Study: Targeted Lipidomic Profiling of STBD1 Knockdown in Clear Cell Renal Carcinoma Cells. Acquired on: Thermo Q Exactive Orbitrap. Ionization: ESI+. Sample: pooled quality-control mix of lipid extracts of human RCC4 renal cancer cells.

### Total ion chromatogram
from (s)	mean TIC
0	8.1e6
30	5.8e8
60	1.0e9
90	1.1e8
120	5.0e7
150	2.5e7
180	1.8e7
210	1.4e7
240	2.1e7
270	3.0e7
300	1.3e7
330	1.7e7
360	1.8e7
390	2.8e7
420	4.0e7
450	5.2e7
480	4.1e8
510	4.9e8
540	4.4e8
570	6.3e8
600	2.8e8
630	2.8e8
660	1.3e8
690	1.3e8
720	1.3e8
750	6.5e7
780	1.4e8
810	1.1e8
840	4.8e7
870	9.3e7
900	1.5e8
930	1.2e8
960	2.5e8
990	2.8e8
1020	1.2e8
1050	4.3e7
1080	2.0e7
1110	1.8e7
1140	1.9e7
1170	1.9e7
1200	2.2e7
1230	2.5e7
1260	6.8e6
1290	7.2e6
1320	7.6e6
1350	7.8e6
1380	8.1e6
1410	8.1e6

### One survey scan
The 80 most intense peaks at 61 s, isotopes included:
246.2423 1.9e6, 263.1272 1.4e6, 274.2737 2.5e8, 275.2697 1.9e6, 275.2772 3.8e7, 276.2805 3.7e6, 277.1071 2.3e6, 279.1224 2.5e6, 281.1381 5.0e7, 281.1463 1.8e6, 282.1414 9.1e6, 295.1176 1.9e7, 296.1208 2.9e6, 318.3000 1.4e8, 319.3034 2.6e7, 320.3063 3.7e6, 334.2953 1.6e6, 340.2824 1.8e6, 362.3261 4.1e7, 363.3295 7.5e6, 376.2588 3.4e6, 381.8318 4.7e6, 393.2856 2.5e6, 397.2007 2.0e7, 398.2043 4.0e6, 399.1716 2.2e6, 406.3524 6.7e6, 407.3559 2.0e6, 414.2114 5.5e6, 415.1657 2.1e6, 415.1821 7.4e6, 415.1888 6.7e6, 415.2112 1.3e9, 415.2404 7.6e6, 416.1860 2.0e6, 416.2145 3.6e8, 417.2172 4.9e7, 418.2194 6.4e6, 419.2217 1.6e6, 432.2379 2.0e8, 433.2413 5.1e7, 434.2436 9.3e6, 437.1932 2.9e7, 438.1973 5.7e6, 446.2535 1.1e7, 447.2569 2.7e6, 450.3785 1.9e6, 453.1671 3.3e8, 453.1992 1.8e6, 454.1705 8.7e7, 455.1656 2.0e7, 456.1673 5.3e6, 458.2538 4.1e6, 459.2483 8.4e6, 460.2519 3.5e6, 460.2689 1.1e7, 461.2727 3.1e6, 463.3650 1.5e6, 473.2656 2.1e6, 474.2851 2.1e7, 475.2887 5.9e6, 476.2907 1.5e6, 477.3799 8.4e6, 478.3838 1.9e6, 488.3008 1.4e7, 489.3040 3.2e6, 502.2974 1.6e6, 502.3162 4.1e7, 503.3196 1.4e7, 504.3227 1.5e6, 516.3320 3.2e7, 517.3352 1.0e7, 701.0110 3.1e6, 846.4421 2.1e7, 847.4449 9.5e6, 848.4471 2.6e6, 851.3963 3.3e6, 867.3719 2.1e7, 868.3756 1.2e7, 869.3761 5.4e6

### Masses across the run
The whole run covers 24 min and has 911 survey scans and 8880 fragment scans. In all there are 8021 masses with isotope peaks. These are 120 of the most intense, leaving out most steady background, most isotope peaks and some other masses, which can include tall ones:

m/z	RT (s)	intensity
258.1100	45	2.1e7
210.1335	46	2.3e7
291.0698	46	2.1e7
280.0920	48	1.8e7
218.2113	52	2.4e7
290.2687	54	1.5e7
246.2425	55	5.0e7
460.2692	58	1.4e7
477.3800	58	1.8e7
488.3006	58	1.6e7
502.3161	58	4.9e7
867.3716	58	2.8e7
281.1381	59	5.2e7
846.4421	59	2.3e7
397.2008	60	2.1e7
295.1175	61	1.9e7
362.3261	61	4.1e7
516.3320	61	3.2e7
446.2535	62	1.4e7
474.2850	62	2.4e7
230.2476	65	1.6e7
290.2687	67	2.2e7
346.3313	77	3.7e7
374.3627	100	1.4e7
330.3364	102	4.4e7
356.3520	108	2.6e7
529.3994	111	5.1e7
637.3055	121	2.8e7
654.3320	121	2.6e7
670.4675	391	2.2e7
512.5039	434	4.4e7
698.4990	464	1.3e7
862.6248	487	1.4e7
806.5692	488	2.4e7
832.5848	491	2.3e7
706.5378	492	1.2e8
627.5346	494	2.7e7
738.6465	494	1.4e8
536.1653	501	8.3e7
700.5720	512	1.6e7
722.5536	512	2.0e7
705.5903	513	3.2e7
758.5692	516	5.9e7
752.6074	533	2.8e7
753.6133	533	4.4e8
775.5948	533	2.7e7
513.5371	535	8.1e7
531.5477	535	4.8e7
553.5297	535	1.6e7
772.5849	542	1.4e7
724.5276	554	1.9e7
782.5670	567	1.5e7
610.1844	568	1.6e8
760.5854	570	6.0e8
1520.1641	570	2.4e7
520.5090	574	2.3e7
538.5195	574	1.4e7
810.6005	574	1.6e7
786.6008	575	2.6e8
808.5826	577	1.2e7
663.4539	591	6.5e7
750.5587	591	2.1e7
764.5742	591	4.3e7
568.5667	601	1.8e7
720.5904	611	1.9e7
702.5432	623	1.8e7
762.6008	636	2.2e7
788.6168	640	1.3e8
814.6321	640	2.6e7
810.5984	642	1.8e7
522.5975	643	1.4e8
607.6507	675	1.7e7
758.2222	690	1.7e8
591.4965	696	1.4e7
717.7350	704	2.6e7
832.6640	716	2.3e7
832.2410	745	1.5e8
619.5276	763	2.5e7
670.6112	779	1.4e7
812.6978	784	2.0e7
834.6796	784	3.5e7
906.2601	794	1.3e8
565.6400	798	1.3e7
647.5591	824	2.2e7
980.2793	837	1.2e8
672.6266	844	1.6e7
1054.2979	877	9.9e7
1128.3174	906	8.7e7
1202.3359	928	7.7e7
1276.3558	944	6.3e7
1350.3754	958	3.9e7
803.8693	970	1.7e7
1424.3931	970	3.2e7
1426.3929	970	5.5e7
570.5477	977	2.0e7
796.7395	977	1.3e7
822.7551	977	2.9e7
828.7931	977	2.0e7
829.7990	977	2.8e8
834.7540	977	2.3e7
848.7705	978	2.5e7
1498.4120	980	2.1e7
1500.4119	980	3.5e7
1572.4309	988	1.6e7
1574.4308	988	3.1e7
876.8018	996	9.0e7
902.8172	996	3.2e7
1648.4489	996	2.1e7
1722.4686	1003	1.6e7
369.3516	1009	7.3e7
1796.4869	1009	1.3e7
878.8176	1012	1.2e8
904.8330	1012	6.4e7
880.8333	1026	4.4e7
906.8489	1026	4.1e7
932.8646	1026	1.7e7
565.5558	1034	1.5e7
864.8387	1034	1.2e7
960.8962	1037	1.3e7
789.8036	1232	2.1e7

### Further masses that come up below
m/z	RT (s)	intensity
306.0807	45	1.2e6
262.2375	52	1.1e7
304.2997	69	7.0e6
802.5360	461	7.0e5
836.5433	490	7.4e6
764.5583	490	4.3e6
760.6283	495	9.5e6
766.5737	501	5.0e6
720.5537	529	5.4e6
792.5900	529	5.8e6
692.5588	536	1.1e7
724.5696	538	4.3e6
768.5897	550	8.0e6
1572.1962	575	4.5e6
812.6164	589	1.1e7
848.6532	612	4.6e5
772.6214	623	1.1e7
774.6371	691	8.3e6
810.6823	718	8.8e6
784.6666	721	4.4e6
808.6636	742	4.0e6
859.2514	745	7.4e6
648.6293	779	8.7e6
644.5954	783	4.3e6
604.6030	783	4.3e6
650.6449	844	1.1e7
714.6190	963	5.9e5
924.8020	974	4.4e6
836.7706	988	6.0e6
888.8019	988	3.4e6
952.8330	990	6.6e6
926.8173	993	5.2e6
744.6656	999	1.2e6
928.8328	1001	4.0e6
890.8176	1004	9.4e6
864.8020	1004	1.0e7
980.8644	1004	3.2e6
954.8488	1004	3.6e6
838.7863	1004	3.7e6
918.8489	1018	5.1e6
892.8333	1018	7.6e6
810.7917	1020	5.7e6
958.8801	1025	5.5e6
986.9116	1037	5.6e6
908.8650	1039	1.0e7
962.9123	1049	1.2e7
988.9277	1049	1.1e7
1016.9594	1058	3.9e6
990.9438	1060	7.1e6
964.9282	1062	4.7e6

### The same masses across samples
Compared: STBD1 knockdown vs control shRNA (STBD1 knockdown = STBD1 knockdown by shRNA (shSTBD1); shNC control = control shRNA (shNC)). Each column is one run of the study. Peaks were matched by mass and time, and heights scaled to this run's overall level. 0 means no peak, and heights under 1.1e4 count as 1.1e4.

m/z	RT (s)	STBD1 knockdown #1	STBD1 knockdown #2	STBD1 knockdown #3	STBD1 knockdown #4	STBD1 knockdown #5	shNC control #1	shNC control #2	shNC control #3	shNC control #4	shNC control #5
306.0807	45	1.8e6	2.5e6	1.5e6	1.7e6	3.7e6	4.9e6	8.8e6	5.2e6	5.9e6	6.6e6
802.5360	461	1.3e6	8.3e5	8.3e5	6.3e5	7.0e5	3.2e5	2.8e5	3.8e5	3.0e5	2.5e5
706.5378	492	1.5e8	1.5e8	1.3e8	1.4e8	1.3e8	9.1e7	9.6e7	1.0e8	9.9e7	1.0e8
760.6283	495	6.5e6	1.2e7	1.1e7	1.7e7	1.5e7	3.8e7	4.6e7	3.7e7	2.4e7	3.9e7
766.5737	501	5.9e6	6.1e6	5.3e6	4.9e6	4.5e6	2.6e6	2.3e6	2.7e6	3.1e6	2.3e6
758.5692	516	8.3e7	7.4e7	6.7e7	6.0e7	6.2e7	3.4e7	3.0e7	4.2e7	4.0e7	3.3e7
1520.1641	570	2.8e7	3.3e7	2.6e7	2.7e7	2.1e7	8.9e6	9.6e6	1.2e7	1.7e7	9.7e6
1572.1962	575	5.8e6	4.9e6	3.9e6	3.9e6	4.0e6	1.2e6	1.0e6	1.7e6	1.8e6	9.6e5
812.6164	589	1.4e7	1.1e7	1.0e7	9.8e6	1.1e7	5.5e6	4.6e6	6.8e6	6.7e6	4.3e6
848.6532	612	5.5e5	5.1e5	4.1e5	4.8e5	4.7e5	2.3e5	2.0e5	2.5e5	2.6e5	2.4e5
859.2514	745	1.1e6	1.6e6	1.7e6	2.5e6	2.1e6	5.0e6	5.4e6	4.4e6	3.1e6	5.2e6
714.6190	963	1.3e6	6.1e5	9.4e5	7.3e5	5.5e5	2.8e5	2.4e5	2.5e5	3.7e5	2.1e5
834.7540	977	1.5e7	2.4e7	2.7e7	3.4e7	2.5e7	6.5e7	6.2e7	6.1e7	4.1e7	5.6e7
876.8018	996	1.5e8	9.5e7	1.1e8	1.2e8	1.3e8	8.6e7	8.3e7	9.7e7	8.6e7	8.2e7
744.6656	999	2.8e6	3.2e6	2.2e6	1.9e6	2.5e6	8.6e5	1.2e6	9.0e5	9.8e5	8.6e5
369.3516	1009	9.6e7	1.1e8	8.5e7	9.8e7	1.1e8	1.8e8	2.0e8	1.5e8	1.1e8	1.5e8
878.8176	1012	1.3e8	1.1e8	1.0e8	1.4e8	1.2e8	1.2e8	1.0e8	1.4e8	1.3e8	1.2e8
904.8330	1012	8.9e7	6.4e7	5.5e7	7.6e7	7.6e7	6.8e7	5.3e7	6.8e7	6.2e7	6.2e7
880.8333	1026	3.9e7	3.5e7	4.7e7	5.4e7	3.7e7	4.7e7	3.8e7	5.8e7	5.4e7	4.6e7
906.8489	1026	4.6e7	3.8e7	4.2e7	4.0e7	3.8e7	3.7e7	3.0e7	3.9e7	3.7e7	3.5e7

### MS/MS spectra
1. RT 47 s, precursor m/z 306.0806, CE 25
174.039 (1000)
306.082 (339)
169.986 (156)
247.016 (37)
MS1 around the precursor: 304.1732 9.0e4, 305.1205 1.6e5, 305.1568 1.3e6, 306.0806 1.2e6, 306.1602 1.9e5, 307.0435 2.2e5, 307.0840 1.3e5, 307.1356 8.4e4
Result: Tentatively Guanosine, Nc1nc2c(ncn2C2OC(CO)C(O)C2O)c(=O)[nH]1 or a related isomer (C10H13N5O5, [M+Na]+).
Structure candidates for C10H13N5O5 [M+Na]+, most likely first: Guanosine, Nc1nc2c(ncn2C2OC(CO)C(O)C2O)c(=O)[nH]1: 0.28; none of these: 0.72

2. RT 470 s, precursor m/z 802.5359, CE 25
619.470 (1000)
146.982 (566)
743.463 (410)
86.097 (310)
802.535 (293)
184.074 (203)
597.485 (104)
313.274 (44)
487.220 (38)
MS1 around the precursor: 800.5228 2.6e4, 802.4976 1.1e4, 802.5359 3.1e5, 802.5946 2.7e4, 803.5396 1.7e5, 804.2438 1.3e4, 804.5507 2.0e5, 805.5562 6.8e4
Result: Ion C44H78NNaO8P+, likely [M+Na]+ of C44H78NO8P; structure open.
Assigned peaks: 86.097 = C5H12N+; 146.982 = C2H5NaO4P+; 313.274 = C19H37O3+; 619.470 = C32H69NaO7P+; 802.535 = C44H78NNaO8P+ (precursor)

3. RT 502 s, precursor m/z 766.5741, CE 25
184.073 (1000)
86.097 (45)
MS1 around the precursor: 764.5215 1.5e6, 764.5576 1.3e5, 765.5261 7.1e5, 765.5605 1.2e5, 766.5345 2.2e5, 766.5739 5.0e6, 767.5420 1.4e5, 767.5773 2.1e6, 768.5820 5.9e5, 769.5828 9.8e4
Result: [M+H]+ of PC O-36:5, C44H80NO7P (rule-based lipid annotation).
Assigned peaks: 86.097 = C5H12N+; 184.073 = C5H15NO4P+

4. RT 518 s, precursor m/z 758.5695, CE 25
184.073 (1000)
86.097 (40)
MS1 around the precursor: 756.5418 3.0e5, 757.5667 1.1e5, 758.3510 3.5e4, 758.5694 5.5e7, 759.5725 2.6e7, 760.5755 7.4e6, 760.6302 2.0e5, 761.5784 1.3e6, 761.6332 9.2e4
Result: [M+H]+ of PC 34:2, C42H80NO8P.
Assigned peaks: 184.073 = C5H15NO4P+

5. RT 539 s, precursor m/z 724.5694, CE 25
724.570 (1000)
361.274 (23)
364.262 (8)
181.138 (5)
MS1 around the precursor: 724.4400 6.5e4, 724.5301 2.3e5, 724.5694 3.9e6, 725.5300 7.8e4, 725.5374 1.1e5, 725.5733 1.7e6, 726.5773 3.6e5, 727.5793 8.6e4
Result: Tentatively the lipid HexCer 34:0;O2 (C40H79NO8, [M+Na]+). Another ion of the same compound would help confirm this.
Assigned peaks: 361.274 = C21H38NaO3+; 724.570 = C40H79NNaO8+ (precursor)

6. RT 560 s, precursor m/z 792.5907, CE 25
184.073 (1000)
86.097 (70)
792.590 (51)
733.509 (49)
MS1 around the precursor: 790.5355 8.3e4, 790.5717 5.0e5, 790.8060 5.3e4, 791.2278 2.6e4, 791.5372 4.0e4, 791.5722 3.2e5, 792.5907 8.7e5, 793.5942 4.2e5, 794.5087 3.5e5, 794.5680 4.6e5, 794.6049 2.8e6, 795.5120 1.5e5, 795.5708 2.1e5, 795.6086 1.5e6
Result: [M+H]+ of PC O-38:6, C46H82NO7P.
Assigned peaks: 86.097 = C5H12N+; 184.073 = C5H15NO4P+; 792.590 = C46H83NO7P+ (precursor)

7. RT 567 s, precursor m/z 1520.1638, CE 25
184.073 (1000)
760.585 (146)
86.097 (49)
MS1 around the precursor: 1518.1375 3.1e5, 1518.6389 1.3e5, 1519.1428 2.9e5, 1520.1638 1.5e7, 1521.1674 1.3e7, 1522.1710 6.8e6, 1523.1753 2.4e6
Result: Probably PC 34:1, C42H82NO8P, as [2M+H]+. Another ion of the same compound would help confirm this.
Assigned peaks: 86.097 = C5H12N+; 184.073 = C5H15NO4P+

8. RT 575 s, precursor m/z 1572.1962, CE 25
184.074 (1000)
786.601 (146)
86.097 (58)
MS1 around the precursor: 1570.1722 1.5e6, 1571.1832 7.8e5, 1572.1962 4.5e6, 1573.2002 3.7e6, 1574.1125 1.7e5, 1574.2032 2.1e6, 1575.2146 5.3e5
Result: [2M+H]+ of PC 36:2, C44H84NO8P. Another ion of the same compound would help confirm this.
Assigned peaks: 86.097 = C5H12N+; 184.074 = C5H15NO4P+

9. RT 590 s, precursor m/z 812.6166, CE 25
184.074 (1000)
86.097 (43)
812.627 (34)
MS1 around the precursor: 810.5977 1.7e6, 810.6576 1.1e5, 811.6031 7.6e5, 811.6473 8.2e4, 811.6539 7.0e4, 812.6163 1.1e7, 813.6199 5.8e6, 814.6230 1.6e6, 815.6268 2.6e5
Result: [M+H]+ of PC 38:3, C46H86NO8P.
Assigned peaks: 86.097 = C5H12N+; 184.074 = C5H15NO4P+; 812.627 = C46H87NO8P+ (precursor)

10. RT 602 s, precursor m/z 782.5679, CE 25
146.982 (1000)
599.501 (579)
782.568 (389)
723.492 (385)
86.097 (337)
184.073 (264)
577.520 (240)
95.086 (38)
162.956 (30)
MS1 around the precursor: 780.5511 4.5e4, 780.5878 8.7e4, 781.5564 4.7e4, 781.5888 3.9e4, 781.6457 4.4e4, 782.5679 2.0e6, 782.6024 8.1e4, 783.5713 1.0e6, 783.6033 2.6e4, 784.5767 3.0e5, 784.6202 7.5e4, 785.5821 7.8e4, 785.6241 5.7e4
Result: [M+Na]+ of PC 34:1, C42H82NO8P.
Assigned peaks: 86.097 = C5H12N+; 146.982 = C2H5NaO4P+; 577.520 = C35H70NaO4+; 782.568 = C42H82NNaO8P+ (precursor)

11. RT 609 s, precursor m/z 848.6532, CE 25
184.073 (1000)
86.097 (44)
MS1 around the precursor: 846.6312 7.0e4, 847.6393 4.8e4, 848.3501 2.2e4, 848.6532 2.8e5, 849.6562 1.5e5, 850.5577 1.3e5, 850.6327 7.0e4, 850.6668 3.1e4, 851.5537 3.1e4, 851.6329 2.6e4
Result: [M+H]+ of PC O-42:6, C50H90NO7P.
Assigned peaks: 86.097 = C5H12N+; 184.073 = C5H15NO4P+

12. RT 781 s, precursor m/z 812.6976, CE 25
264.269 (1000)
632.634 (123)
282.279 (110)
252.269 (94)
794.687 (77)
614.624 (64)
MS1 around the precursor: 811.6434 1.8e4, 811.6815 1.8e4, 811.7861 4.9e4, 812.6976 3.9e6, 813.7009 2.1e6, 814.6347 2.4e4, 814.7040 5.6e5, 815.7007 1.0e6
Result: HexCer 18:1;O2/24:0, C48H93NO8, [M+H]+; hexosylceramide by its class-specific fragments.

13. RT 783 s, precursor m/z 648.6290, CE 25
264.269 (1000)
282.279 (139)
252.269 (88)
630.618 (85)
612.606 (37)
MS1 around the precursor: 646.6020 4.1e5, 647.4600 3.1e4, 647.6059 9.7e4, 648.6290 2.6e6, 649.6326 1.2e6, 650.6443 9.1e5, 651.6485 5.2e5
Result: Fragments are those of a ceramide. Mass fits Cer 18:1;O2/24:1, C42H81NO3, as [M+H]+.

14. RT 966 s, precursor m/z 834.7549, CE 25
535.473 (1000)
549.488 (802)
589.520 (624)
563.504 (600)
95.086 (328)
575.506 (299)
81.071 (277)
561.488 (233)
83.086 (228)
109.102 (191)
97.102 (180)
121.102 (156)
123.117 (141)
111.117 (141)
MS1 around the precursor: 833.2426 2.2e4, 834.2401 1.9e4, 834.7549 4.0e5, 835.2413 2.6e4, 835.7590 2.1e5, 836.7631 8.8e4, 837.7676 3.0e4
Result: Lipid: TG 49:2 (C52H96O6, [M+NH4]+). Only the total of carbons and double bonds is known.
Assigned peaks: 81.071 = C6H9+; 83.086 = C6H11+; 95.086 = C7H11+; 97.102 = C7H13+; 109.102 = C8H13+; 111.117 = C8H15+; 121.102 = C9H13+; 123.117 = C9H15+; 535.473 = C34H63O4+; 563.504 = C36H67O4+; 575.506 = C37H67O4+

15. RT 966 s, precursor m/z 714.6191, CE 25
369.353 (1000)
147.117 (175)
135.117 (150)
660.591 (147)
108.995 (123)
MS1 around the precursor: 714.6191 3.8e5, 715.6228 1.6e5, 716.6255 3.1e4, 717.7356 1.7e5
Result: CE 22:6, C49H76O2, [M+NH4]+; cholesteryl ester by its class-specific fragments.
Assigned peaks: 135.117 = C10H15+; 147.117 = C11H15+; 369.353 = C27H45+

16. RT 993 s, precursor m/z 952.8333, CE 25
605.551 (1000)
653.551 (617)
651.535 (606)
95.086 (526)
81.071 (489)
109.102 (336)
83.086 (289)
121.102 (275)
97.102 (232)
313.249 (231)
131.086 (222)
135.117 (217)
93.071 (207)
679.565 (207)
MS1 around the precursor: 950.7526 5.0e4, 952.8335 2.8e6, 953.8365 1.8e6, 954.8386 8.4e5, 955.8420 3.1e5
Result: Lipid: TG 58:6 (C61H106O6, [M+NH4]+). Sum composition; the individual chains are not resolved.
Assigned peaks: 81.071 = C6H9+; 83.086 = C6H11+; 93.071 = C7H9+; 95.086 = C7H11+; 97.102 = C7H13+; 109.102 = C8H13+; 121.102 = C9H13+; 131.086 = C10H11+; 135.117 = C10H15+

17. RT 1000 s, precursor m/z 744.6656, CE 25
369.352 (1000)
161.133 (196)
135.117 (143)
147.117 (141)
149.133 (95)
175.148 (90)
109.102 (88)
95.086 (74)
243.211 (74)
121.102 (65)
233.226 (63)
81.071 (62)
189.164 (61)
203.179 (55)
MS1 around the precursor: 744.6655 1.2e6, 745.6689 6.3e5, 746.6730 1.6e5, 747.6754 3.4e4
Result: Fragments are those of a cholesteryl ester. Mass fits CE 24:5, C51H82O2, as [M+NH4]+.
Assigned peaks: 81.071 = C6H9+; 95.086 = C7H11+; 109.102 = C8H13+; 121.102 = C9H13+; 135.117 = C10H15+; 147.117 = C11H15+; 149.133 = C11H17+; 161.133 = C12H17+; 175.148 = C13H19+; 189.164 = C14H21+

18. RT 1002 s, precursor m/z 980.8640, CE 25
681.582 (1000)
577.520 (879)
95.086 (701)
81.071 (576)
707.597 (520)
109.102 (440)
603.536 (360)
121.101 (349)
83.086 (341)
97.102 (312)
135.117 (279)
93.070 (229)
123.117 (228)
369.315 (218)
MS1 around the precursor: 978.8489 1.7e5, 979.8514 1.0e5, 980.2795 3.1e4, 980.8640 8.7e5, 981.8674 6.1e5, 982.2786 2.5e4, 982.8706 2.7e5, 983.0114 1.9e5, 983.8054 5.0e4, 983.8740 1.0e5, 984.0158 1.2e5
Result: Level 3: TG 60:6 | C63H110O6 | [M+NH4]+.
Assigned peaks: 81.071 = C6H9+; 83.086 = C6H11+; 93.070 = C7H9+; 95.086 = C7H11+; 97.102 = C7H13+; 109.102 = C8H13+; 121.101 = C9H13+; 123.117 = C9H15+; 135.117 = C10H15+; 603.536 = C39H71O4+

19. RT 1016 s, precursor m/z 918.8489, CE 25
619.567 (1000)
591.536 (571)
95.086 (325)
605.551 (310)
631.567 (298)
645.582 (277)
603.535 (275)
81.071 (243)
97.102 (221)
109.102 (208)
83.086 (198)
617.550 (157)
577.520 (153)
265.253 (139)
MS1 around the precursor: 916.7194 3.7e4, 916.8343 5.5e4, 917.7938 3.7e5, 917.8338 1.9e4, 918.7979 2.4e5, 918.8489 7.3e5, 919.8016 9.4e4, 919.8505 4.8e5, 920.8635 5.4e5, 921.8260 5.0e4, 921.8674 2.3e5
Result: Level 3: TG 55:2 | C58H108O6 | [M+NH4]+. Only the total of carbons and double bonds is known.
Assigned peaks: 81.071 = C6H9+; 83.086 = C6H11+; 95.086 = C7H11+; 97.102 = C7H13+; 109.102 = C8H13+; 265.253 = C18H33O+; 577.520 = C37H69O4+; 591.536 = C38H71O4+

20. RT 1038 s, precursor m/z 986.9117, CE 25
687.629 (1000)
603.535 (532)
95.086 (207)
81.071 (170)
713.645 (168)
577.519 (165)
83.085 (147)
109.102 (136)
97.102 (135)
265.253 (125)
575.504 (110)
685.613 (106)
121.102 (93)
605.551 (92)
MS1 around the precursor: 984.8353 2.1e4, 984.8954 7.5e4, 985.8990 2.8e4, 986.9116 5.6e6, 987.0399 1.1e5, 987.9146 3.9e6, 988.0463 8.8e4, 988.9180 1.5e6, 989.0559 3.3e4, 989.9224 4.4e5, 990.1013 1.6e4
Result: triacylglycerol; TG 60:3; C63H116O6; [M+NH4]+.
Assigned peaks: 81.071 = C6H9+; 83.085 = C6H11+; 95.086 = C7H11+; 97.102 = C7H13+; 109.102 = C8H13+; 121.102 = C9H13+

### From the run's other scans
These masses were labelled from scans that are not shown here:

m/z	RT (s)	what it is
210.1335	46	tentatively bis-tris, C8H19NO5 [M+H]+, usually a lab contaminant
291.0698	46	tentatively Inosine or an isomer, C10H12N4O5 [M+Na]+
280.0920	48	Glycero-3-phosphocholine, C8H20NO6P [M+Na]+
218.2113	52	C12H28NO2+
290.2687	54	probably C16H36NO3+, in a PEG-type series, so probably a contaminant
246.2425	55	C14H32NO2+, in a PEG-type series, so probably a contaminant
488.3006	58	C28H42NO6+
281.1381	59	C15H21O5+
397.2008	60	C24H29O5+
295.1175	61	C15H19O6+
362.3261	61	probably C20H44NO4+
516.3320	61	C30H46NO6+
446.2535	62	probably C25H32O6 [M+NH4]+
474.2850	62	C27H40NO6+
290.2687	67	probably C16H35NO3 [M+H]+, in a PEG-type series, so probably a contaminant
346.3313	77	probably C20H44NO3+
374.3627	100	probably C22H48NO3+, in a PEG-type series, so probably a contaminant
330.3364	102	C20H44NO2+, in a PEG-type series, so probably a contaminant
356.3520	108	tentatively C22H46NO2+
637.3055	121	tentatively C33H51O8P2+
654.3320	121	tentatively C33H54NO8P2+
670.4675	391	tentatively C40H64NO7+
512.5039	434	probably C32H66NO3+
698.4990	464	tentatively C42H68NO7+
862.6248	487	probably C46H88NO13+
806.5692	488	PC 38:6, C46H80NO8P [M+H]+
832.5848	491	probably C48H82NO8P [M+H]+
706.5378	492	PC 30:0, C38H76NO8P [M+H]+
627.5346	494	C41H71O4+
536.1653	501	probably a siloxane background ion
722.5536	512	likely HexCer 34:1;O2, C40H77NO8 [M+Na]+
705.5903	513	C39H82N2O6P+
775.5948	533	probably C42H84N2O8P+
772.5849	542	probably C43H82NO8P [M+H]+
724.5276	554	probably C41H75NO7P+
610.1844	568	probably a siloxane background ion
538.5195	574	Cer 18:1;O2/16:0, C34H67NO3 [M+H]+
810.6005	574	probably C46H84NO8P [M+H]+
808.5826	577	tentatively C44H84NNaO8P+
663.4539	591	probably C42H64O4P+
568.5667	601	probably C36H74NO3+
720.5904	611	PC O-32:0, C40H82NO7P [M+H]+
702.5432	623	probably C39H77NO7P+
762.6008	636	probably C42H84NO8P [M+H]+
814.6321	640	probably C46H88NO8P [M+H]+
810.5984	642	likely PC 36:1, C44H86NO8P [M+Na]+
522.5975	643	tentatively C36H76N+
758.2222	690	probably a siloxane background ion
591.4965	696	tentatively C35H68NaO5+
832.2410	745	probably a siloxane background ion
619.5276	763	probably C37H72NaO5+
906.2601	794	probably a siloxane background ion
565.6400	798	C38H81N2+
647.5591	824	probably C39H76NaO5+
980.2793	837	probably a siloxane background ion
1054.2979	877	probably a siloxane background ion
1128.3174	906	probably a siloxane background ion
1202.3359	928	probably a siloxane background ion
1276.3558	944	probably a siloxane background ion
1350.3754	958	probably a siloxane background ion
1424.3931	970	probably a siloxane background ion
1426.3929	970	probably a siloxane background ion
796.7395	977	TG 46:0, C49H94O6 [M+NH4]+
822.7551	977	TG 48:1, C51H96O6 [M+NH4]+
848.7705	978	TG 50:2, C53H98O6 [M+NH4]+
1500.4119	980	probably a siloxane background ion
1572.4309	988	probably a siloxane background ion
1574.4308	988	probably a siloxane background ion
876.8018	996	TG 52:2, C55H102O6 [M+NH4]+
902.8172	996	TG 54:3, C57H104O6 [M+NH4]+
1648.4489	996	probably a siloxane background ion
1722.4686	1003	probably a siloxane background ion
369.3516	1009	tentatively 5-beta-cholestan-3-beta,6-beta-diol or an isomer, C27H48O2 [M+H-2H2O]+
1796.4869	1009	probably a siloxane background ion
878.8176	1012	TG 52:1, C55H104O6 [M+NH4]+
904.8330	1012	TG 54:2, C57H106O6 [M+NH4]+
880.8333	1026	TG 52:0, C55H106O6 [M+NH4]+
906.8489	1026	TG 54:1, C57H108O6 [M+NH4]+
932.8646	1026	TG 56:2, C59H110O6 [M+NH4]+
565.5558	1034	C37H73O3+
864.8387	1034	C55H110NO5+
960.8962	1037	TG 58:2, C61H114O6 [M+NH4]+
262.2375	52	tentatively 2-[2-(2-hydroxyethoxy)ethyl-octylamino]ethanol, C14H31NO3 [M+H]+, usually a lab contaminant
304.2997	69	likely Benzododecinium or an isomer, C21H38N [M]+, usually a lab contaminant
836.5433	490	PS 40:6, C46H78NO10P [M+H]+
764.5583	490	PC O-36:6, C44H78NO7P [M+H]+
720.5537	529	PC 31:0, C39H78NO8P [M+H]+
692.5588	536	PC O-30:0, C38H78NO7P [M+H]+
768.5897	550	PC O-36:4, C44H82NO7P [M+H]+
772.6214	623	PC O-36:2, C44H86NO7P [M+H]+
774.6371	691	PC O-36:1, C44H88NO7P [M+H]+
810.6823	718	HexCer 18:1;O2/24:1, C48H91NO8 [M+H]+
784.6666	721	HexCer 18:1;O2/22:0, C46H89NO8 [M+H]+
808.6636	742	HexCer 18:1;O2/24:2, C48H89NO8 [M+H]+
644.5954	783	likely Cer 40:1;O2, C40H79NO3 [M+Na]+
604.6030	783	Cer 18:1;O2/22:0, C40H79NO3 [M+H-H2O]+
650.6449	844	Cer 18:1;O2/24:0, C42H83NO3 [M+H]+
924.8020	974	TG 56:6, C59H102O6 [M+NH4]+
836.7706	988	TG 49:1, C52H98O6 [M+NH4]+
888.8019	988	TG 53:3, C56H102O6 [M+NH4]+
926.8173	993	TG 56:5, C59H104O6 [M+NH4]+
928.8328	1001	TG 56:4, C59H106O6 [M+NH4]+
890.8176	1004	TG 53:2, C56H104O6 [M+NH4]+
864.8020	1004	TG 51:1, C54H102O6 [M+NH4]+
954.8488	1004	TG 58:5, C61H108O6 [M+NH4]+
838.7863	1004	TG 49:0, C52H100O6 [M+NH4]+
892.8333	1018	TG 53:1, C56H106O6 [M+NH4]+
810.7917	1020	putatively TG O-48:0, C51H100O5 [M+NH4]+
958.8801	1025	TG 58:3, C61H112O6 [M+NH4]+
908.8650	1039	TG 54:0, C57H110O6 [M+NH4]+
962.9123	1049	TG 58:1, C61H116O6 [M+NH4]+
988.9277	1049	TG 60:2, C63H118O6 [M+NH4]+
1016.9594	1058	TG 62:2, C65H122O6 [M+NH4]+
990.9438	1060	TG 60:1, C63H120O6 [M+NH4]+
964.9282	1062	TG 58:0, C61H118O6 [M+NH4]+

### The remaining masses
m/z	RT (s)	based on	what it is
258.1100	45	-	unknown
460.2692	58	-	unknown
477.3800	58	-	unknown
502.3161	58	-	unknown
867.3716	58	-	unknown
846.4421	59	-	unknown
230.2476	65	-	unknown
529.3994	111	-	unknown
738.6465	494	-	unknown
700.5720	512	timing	probably [M+H]+ of the molecule that gives 722.5536 (likely HexCer 34:1;O2)
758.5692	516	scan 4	PC 34:2, C42H80NO8P [M+H]+
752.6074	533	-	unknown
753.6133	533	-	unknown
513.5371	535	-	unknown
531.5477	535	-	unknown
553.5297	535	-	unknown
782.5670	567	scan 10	PC 34:1, C42H82NO8P [M+Na]+
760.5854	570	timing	probably [M+H]+ of the molecule that gives 782.5670 (PC 34:1)
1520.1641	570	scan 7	likely PC 34:1, C42H82NO8P [2M+H]+
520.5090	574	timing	probably [M+H-H2O]+ of the molecule that gives 538.5195 (Cer 18:1;O2/16:0)
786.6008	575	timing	probably [M+H]+ of the molecule that gives 1572.1962 (likely PC 36:2)
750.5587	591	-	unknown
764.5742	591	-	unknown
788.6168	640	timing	probably [M+H]+ of the molecule that gives 810.5984 (likely PC 36:1)
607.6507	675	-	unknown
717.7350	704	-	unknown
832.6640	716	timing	probably [M+Na]+ of the molecule that gives 810.6823 (HexCer 18:1;O2/24:1)
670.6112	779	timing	probably [M+Na]+ of the molecule that gives 648.6293 (Cer 18:1;O2/24:1)
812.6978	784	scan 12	HexCer 18:1;O2/24:0, C48H93NO8 [M+H]+
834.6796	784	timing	probably [M+Na]+ of the molecule that gives 812.6978 (HexCer 18:1;O2/24:0)
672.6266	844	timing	probably [M+Na]+ of the molecule that gives 650.6449 (Cer 18:1;O2/24:0)
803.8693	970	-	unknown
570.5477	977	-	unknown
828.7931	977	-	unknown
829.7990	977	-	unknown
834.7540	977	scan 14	TG 49:2, C52H96O6 [M+NH4]+
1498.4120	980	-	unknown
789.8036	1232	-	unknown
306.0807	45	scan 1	tentatively Guanosine or an isomer, C10H13N5O5 [M+Na]+
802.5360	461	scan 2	probably C44H78NO8P [M+Na]+
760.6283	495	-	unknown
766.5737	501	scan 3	PC O-36:5, C44H80NO7P [M+H]+
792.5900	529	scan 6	PC O-38:6, C46H82NO7P [M+H]+
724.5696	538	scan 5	tentatively HexCer 34:0;O2, C40H79NO8 [M+Na]+
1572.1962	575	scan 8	likely PC 36:2, C44H84NO8P [2M+H]+
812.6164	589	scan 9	PC 38:3, C46H86NO8P [M+H]+
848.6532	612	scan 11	PC O-42:6, C50H90NO7P [M+H]+
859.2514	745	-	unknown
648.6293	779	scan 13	Cer 18:1;O2/24:1, C42H81NO3 [M+H]+
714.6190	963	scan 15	CE 22:6, C49H76O2 [M+NH4]+
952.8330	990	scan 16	TG 58:6, C61H106O6 [M+NH4]+
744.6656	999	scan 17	CE 24:5, C51H82O2 [M+NH4]+
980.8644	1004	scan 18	TG 60:6, C63H110O6 [M+NH4]+
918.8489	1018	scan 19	TG 55:2, C58H108O6 [M+NH4]+
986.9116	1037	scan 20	TG 60:3, C63H116O6 [M+NH4]+

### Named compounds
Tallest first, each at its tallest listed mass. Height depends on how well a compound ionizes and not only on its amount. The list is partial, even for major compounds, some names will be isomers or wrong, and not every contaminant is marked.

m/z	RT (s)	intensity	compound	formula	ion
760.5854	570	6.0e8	PC 34:1	C42H82NO8P	probably [M+H]+
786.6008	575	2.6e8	likely PC 36:2	C44H84NO8P	probably [M+H]+
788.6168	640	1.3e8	likely PC 36:1	C44H86NO8P	probably [M+H]+
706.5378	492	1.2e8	PC 30:0	C38H76NO8P	[M+H]+
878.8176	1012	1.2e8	TG 52:1	C55H104O6	[M+NH4]+
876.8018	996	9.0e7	TG 52:2	C55H102O6	[M+NH4]+
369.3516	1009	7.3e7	tentatively 5-beta-cholestan-3-beta,6-beta-diol or an isomer	C27H48O2	[M+H-2H2O]+
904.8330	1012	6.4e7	TG 54:2	C57H106O6	[M+NH4]+
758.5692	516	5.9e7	PC 34:2	C42H80NO8P	[M+H]+
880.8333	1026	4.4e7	TG 52:0	C55H106O6	[M+NH4]+
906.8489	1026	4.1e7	TG 54:1	C57H108O6	[M+NH4]+
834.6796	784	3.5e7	HexCer 18:1;O2/24:0	C48H93NO8	probably [M+Na]+
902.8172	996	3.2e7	TG 54:3	C57H104O6	[M+NH4]+
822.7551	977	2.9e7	TG 48:1	C51H96O6	[M+NH4]+
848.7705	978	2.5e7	TG 50:2	C53H98O6	[M+NH4]+
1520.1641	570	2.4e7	likely PC 34:1	C42H82NO8P	[2M+H]+
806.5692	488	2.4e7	PC 38:6	C46H80NO8P	[M+H]+
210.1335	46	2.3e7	tentatively bis-tris, usually a lab contaminant	C8H19NO5	[M+H]+
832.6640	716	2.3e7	HexCer 18:1;O2/24:1	C48H91NO8	probably [M+Na]+
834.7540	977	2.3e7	TG 49:2	C52H96O6	[M+NH4]+
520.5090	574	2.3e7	Cer 18:1;O2/16:0	C34H67NO3	probably [M+H-H2O]+
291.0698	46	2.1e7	tentatively Inosine or an isomer	C10H12N4O5	[M+Na]+
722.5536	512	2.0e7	likely HexCer 34:1;O2	C40H77NO8	[M+Na]+
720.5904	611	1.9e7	PC O-32:0	C40H82NO7P	[M+H]+
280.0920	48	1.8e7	Glycero-3-phosphocholine	C8H20NO6P	[M+Na]+
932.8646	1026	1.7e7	TG 56:2	C59H110O6	[M+NH4]+
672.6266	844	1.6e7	Cer 18:1;O2/24:0	C42H83NO3	probably [M+Na]+
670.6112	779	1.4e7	Cer 18:1;O2/24:1	C42H81NO3	probably [M+Na]+
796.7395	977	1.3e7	TG 46:0	C49H94O6	[M+NH4]+
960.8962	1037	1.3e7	TG 58:2	C61H114O6	[M+NH4]+
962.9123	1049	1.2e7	TG 58:1	C61H116O6	[M+NH4]+
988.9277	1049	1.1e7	TG 60:2	C63H118O6	[M+NH4]+
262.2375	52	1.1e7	tentatively 2-[2-(2-hydroxyethoxy)ethyl-octylamino]ethanol, usually a lab contaminant	C14H31NO3	[M+H]+
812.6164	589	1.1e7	PC 38:3	C46H86NO8P	[M+H]+
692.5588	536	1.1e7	PC O-30:0	C38H78NO7P	[M+H]+
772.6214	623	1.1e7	PC O-36:2	C44H86NO7P	[M+H]+
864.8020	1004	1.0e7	TG 51:1	C54H102O6	[M+NH4]+
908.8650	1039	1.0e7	TG 54:0	C57H110O6	[M+NH4]+
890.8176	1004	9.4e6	TG 53:2	C56H104O6	[M+NH4]+
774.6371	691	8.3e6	PC O-36:1	C44H88NO7P	[M+H]+
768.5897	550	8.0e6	PC O-36:4	C44H82NO7P	[M+H]+
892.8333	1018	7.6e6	TG 53:1	C56H106O6	[M+NH4]+
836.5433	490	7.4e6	PS 40:6	C46H78NO10P	[M+H]+
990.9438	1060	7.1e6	TG 60:1	C63H120O6	[M+NH4]+
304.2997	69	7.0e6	likely Benzododecinium or an isomer, usually a lab contaminant	C21H38N	[M]+
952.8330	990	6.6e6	TG 58:6	C61H106O6	[M+NH4]+
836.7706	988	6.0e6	TG 49:1	C52H98O6	[M+NH4]+
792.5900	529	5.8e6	PC O-38:6	C46H82NO7P	[M+H]+
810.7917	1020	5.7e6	putatively TG O-48:0	C51H100O5	[M+NH4]+
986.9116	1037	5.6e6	TG 60:3	C63H116O6	[M+NH4]+
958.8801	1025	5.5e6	TG 58:3	C61H112O6	[M+NH4]+
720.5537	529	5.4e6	PC 31:0	C39H78NO8P	[M+H]+
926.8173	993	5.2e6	TG 56:5	C59H104O6	[M+NH4]+
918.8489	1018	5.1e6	TG 55:2	C58H108O6	[M+NH4]+
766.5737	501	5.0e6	PC O-36:5	C44H80NO7P	[M+H]+
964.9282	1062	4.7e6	TG 58:0	C61H118O6	[M+NH4]+
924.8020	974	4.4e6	TG 56:6	C59H102O6	[M+NH4]+
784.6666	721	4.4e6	HexCer 18:1;O2/22:0	C46H89NO8	[M+H]+
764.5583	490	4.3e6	PC O-36:6	C44H78NO7P	[M+H]+
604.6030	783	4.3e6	Cer 18:1;O2/22:0	C40H79NO3	[M+H-H2O]+
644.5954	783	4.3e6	likely Cer 40:1;O2	C40H79NO3	[M+Na]+
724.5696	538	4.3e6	tentatively HexCer 34:0;O2	C40H79NO8	[M+Na]+
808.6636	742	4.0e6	HexCer 18:1;O2/24:2	C48H89NO8	[M+H]+
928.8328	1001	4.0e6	TG 56:4	C59H106O6	[M+NH4]+
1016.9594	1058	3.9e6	TG 62:2	C65H122O6	[M+NH4]+
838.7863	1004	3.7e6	TG 49:0	C52H100O6	[M+NH4]+
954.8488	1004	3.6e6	TG 58:5	C61H108O6	[M+NH4]+
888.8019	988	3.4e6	TG 53:3	C56H102O6	[M+NH4]+
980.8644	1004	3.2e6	TG 60:6	C63H110O6	[M+NH4]+

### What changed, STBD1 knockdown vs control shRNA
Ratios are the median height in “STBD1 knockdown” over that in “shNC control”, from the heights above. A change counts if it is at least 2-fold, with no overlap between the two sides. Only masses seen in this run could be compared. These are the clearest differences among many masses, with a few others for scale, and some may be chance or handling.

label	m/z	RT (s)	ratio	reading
likely PC 36:2, C44H84NO8P [2M+H]+	1572.1962	575	3.3	higher in STBD1 knockdown
CE 22:6, C49H76O2 [M+NH4]+	714.6190	963	2.9	higher in STBD1 knockdown
likely PC 34:1, C42H82NO8P [2M+H]+	1520.1641	570	2.8	higher in STBD1 knockdown
CE 24:5, C51H82O2 [M+NH4]+	744.6656	999	2.8	higher in STBD1 knockdown
probably C44H78NO8P [M+Na]+	802.5360	461	2.8	higher in STBD1 knockdown
PC O-36:5, C44H80NO7P [M+H]+	766.5737	501	2.04	higher in STBD1 knockdown
PC 38:3, C46H86NO8P [M+H]+	812.6164	589	2	higher in STBD1 knockdown
PC O-42:6, C50H90NO7P [M+H]+	848.6532	612	2	higher in STBD1 knockdown
PC 34:2, C42H80NO8P [M+H]+	758.5692	516	1.97	no clear change
PC 30:0, C38H76NO8P [M+H]+	706.5378	492	1.4	no clear change
TG 52:2, C55H102O6 [M+NH4]+	876.8018	996	1.4	no clear change
TG 54:2, C57H106O6 [M+NH4]+	904.8330	1012	1.2	no clear change
TG 54:1, C57H108O6 [M+NH4]+	906.8489	1026	1.1	no clear change
TG 52:1, C55H104O6 [M+NH4]+	878.8176	1012	1	no clear change
TG 52:0, C55H106O6 [M+NH4]+	880.8333	1026	0.83	no clear change
tentatively 5-beta-cholestan-3-beta,6-beta-diol or an isomer, C27H48O2 [M+H-2H2O]+	369.3516	1009	0.65	no clear change
TG 49:2, C52H96O6 [M+NH4]+	834.7540	977	0.41	lower in STBD1 knockdown
unknown	859.2514	745	0.34	lower in STBD1 knockdown
unknown	760.6283	495	0.32	lower in STBD1 knockdown
tentatively Guanosine or an isomer, C10H13N5O5 [M+Na]+	306.0807	45	0.31	lower in STBD1 knockdown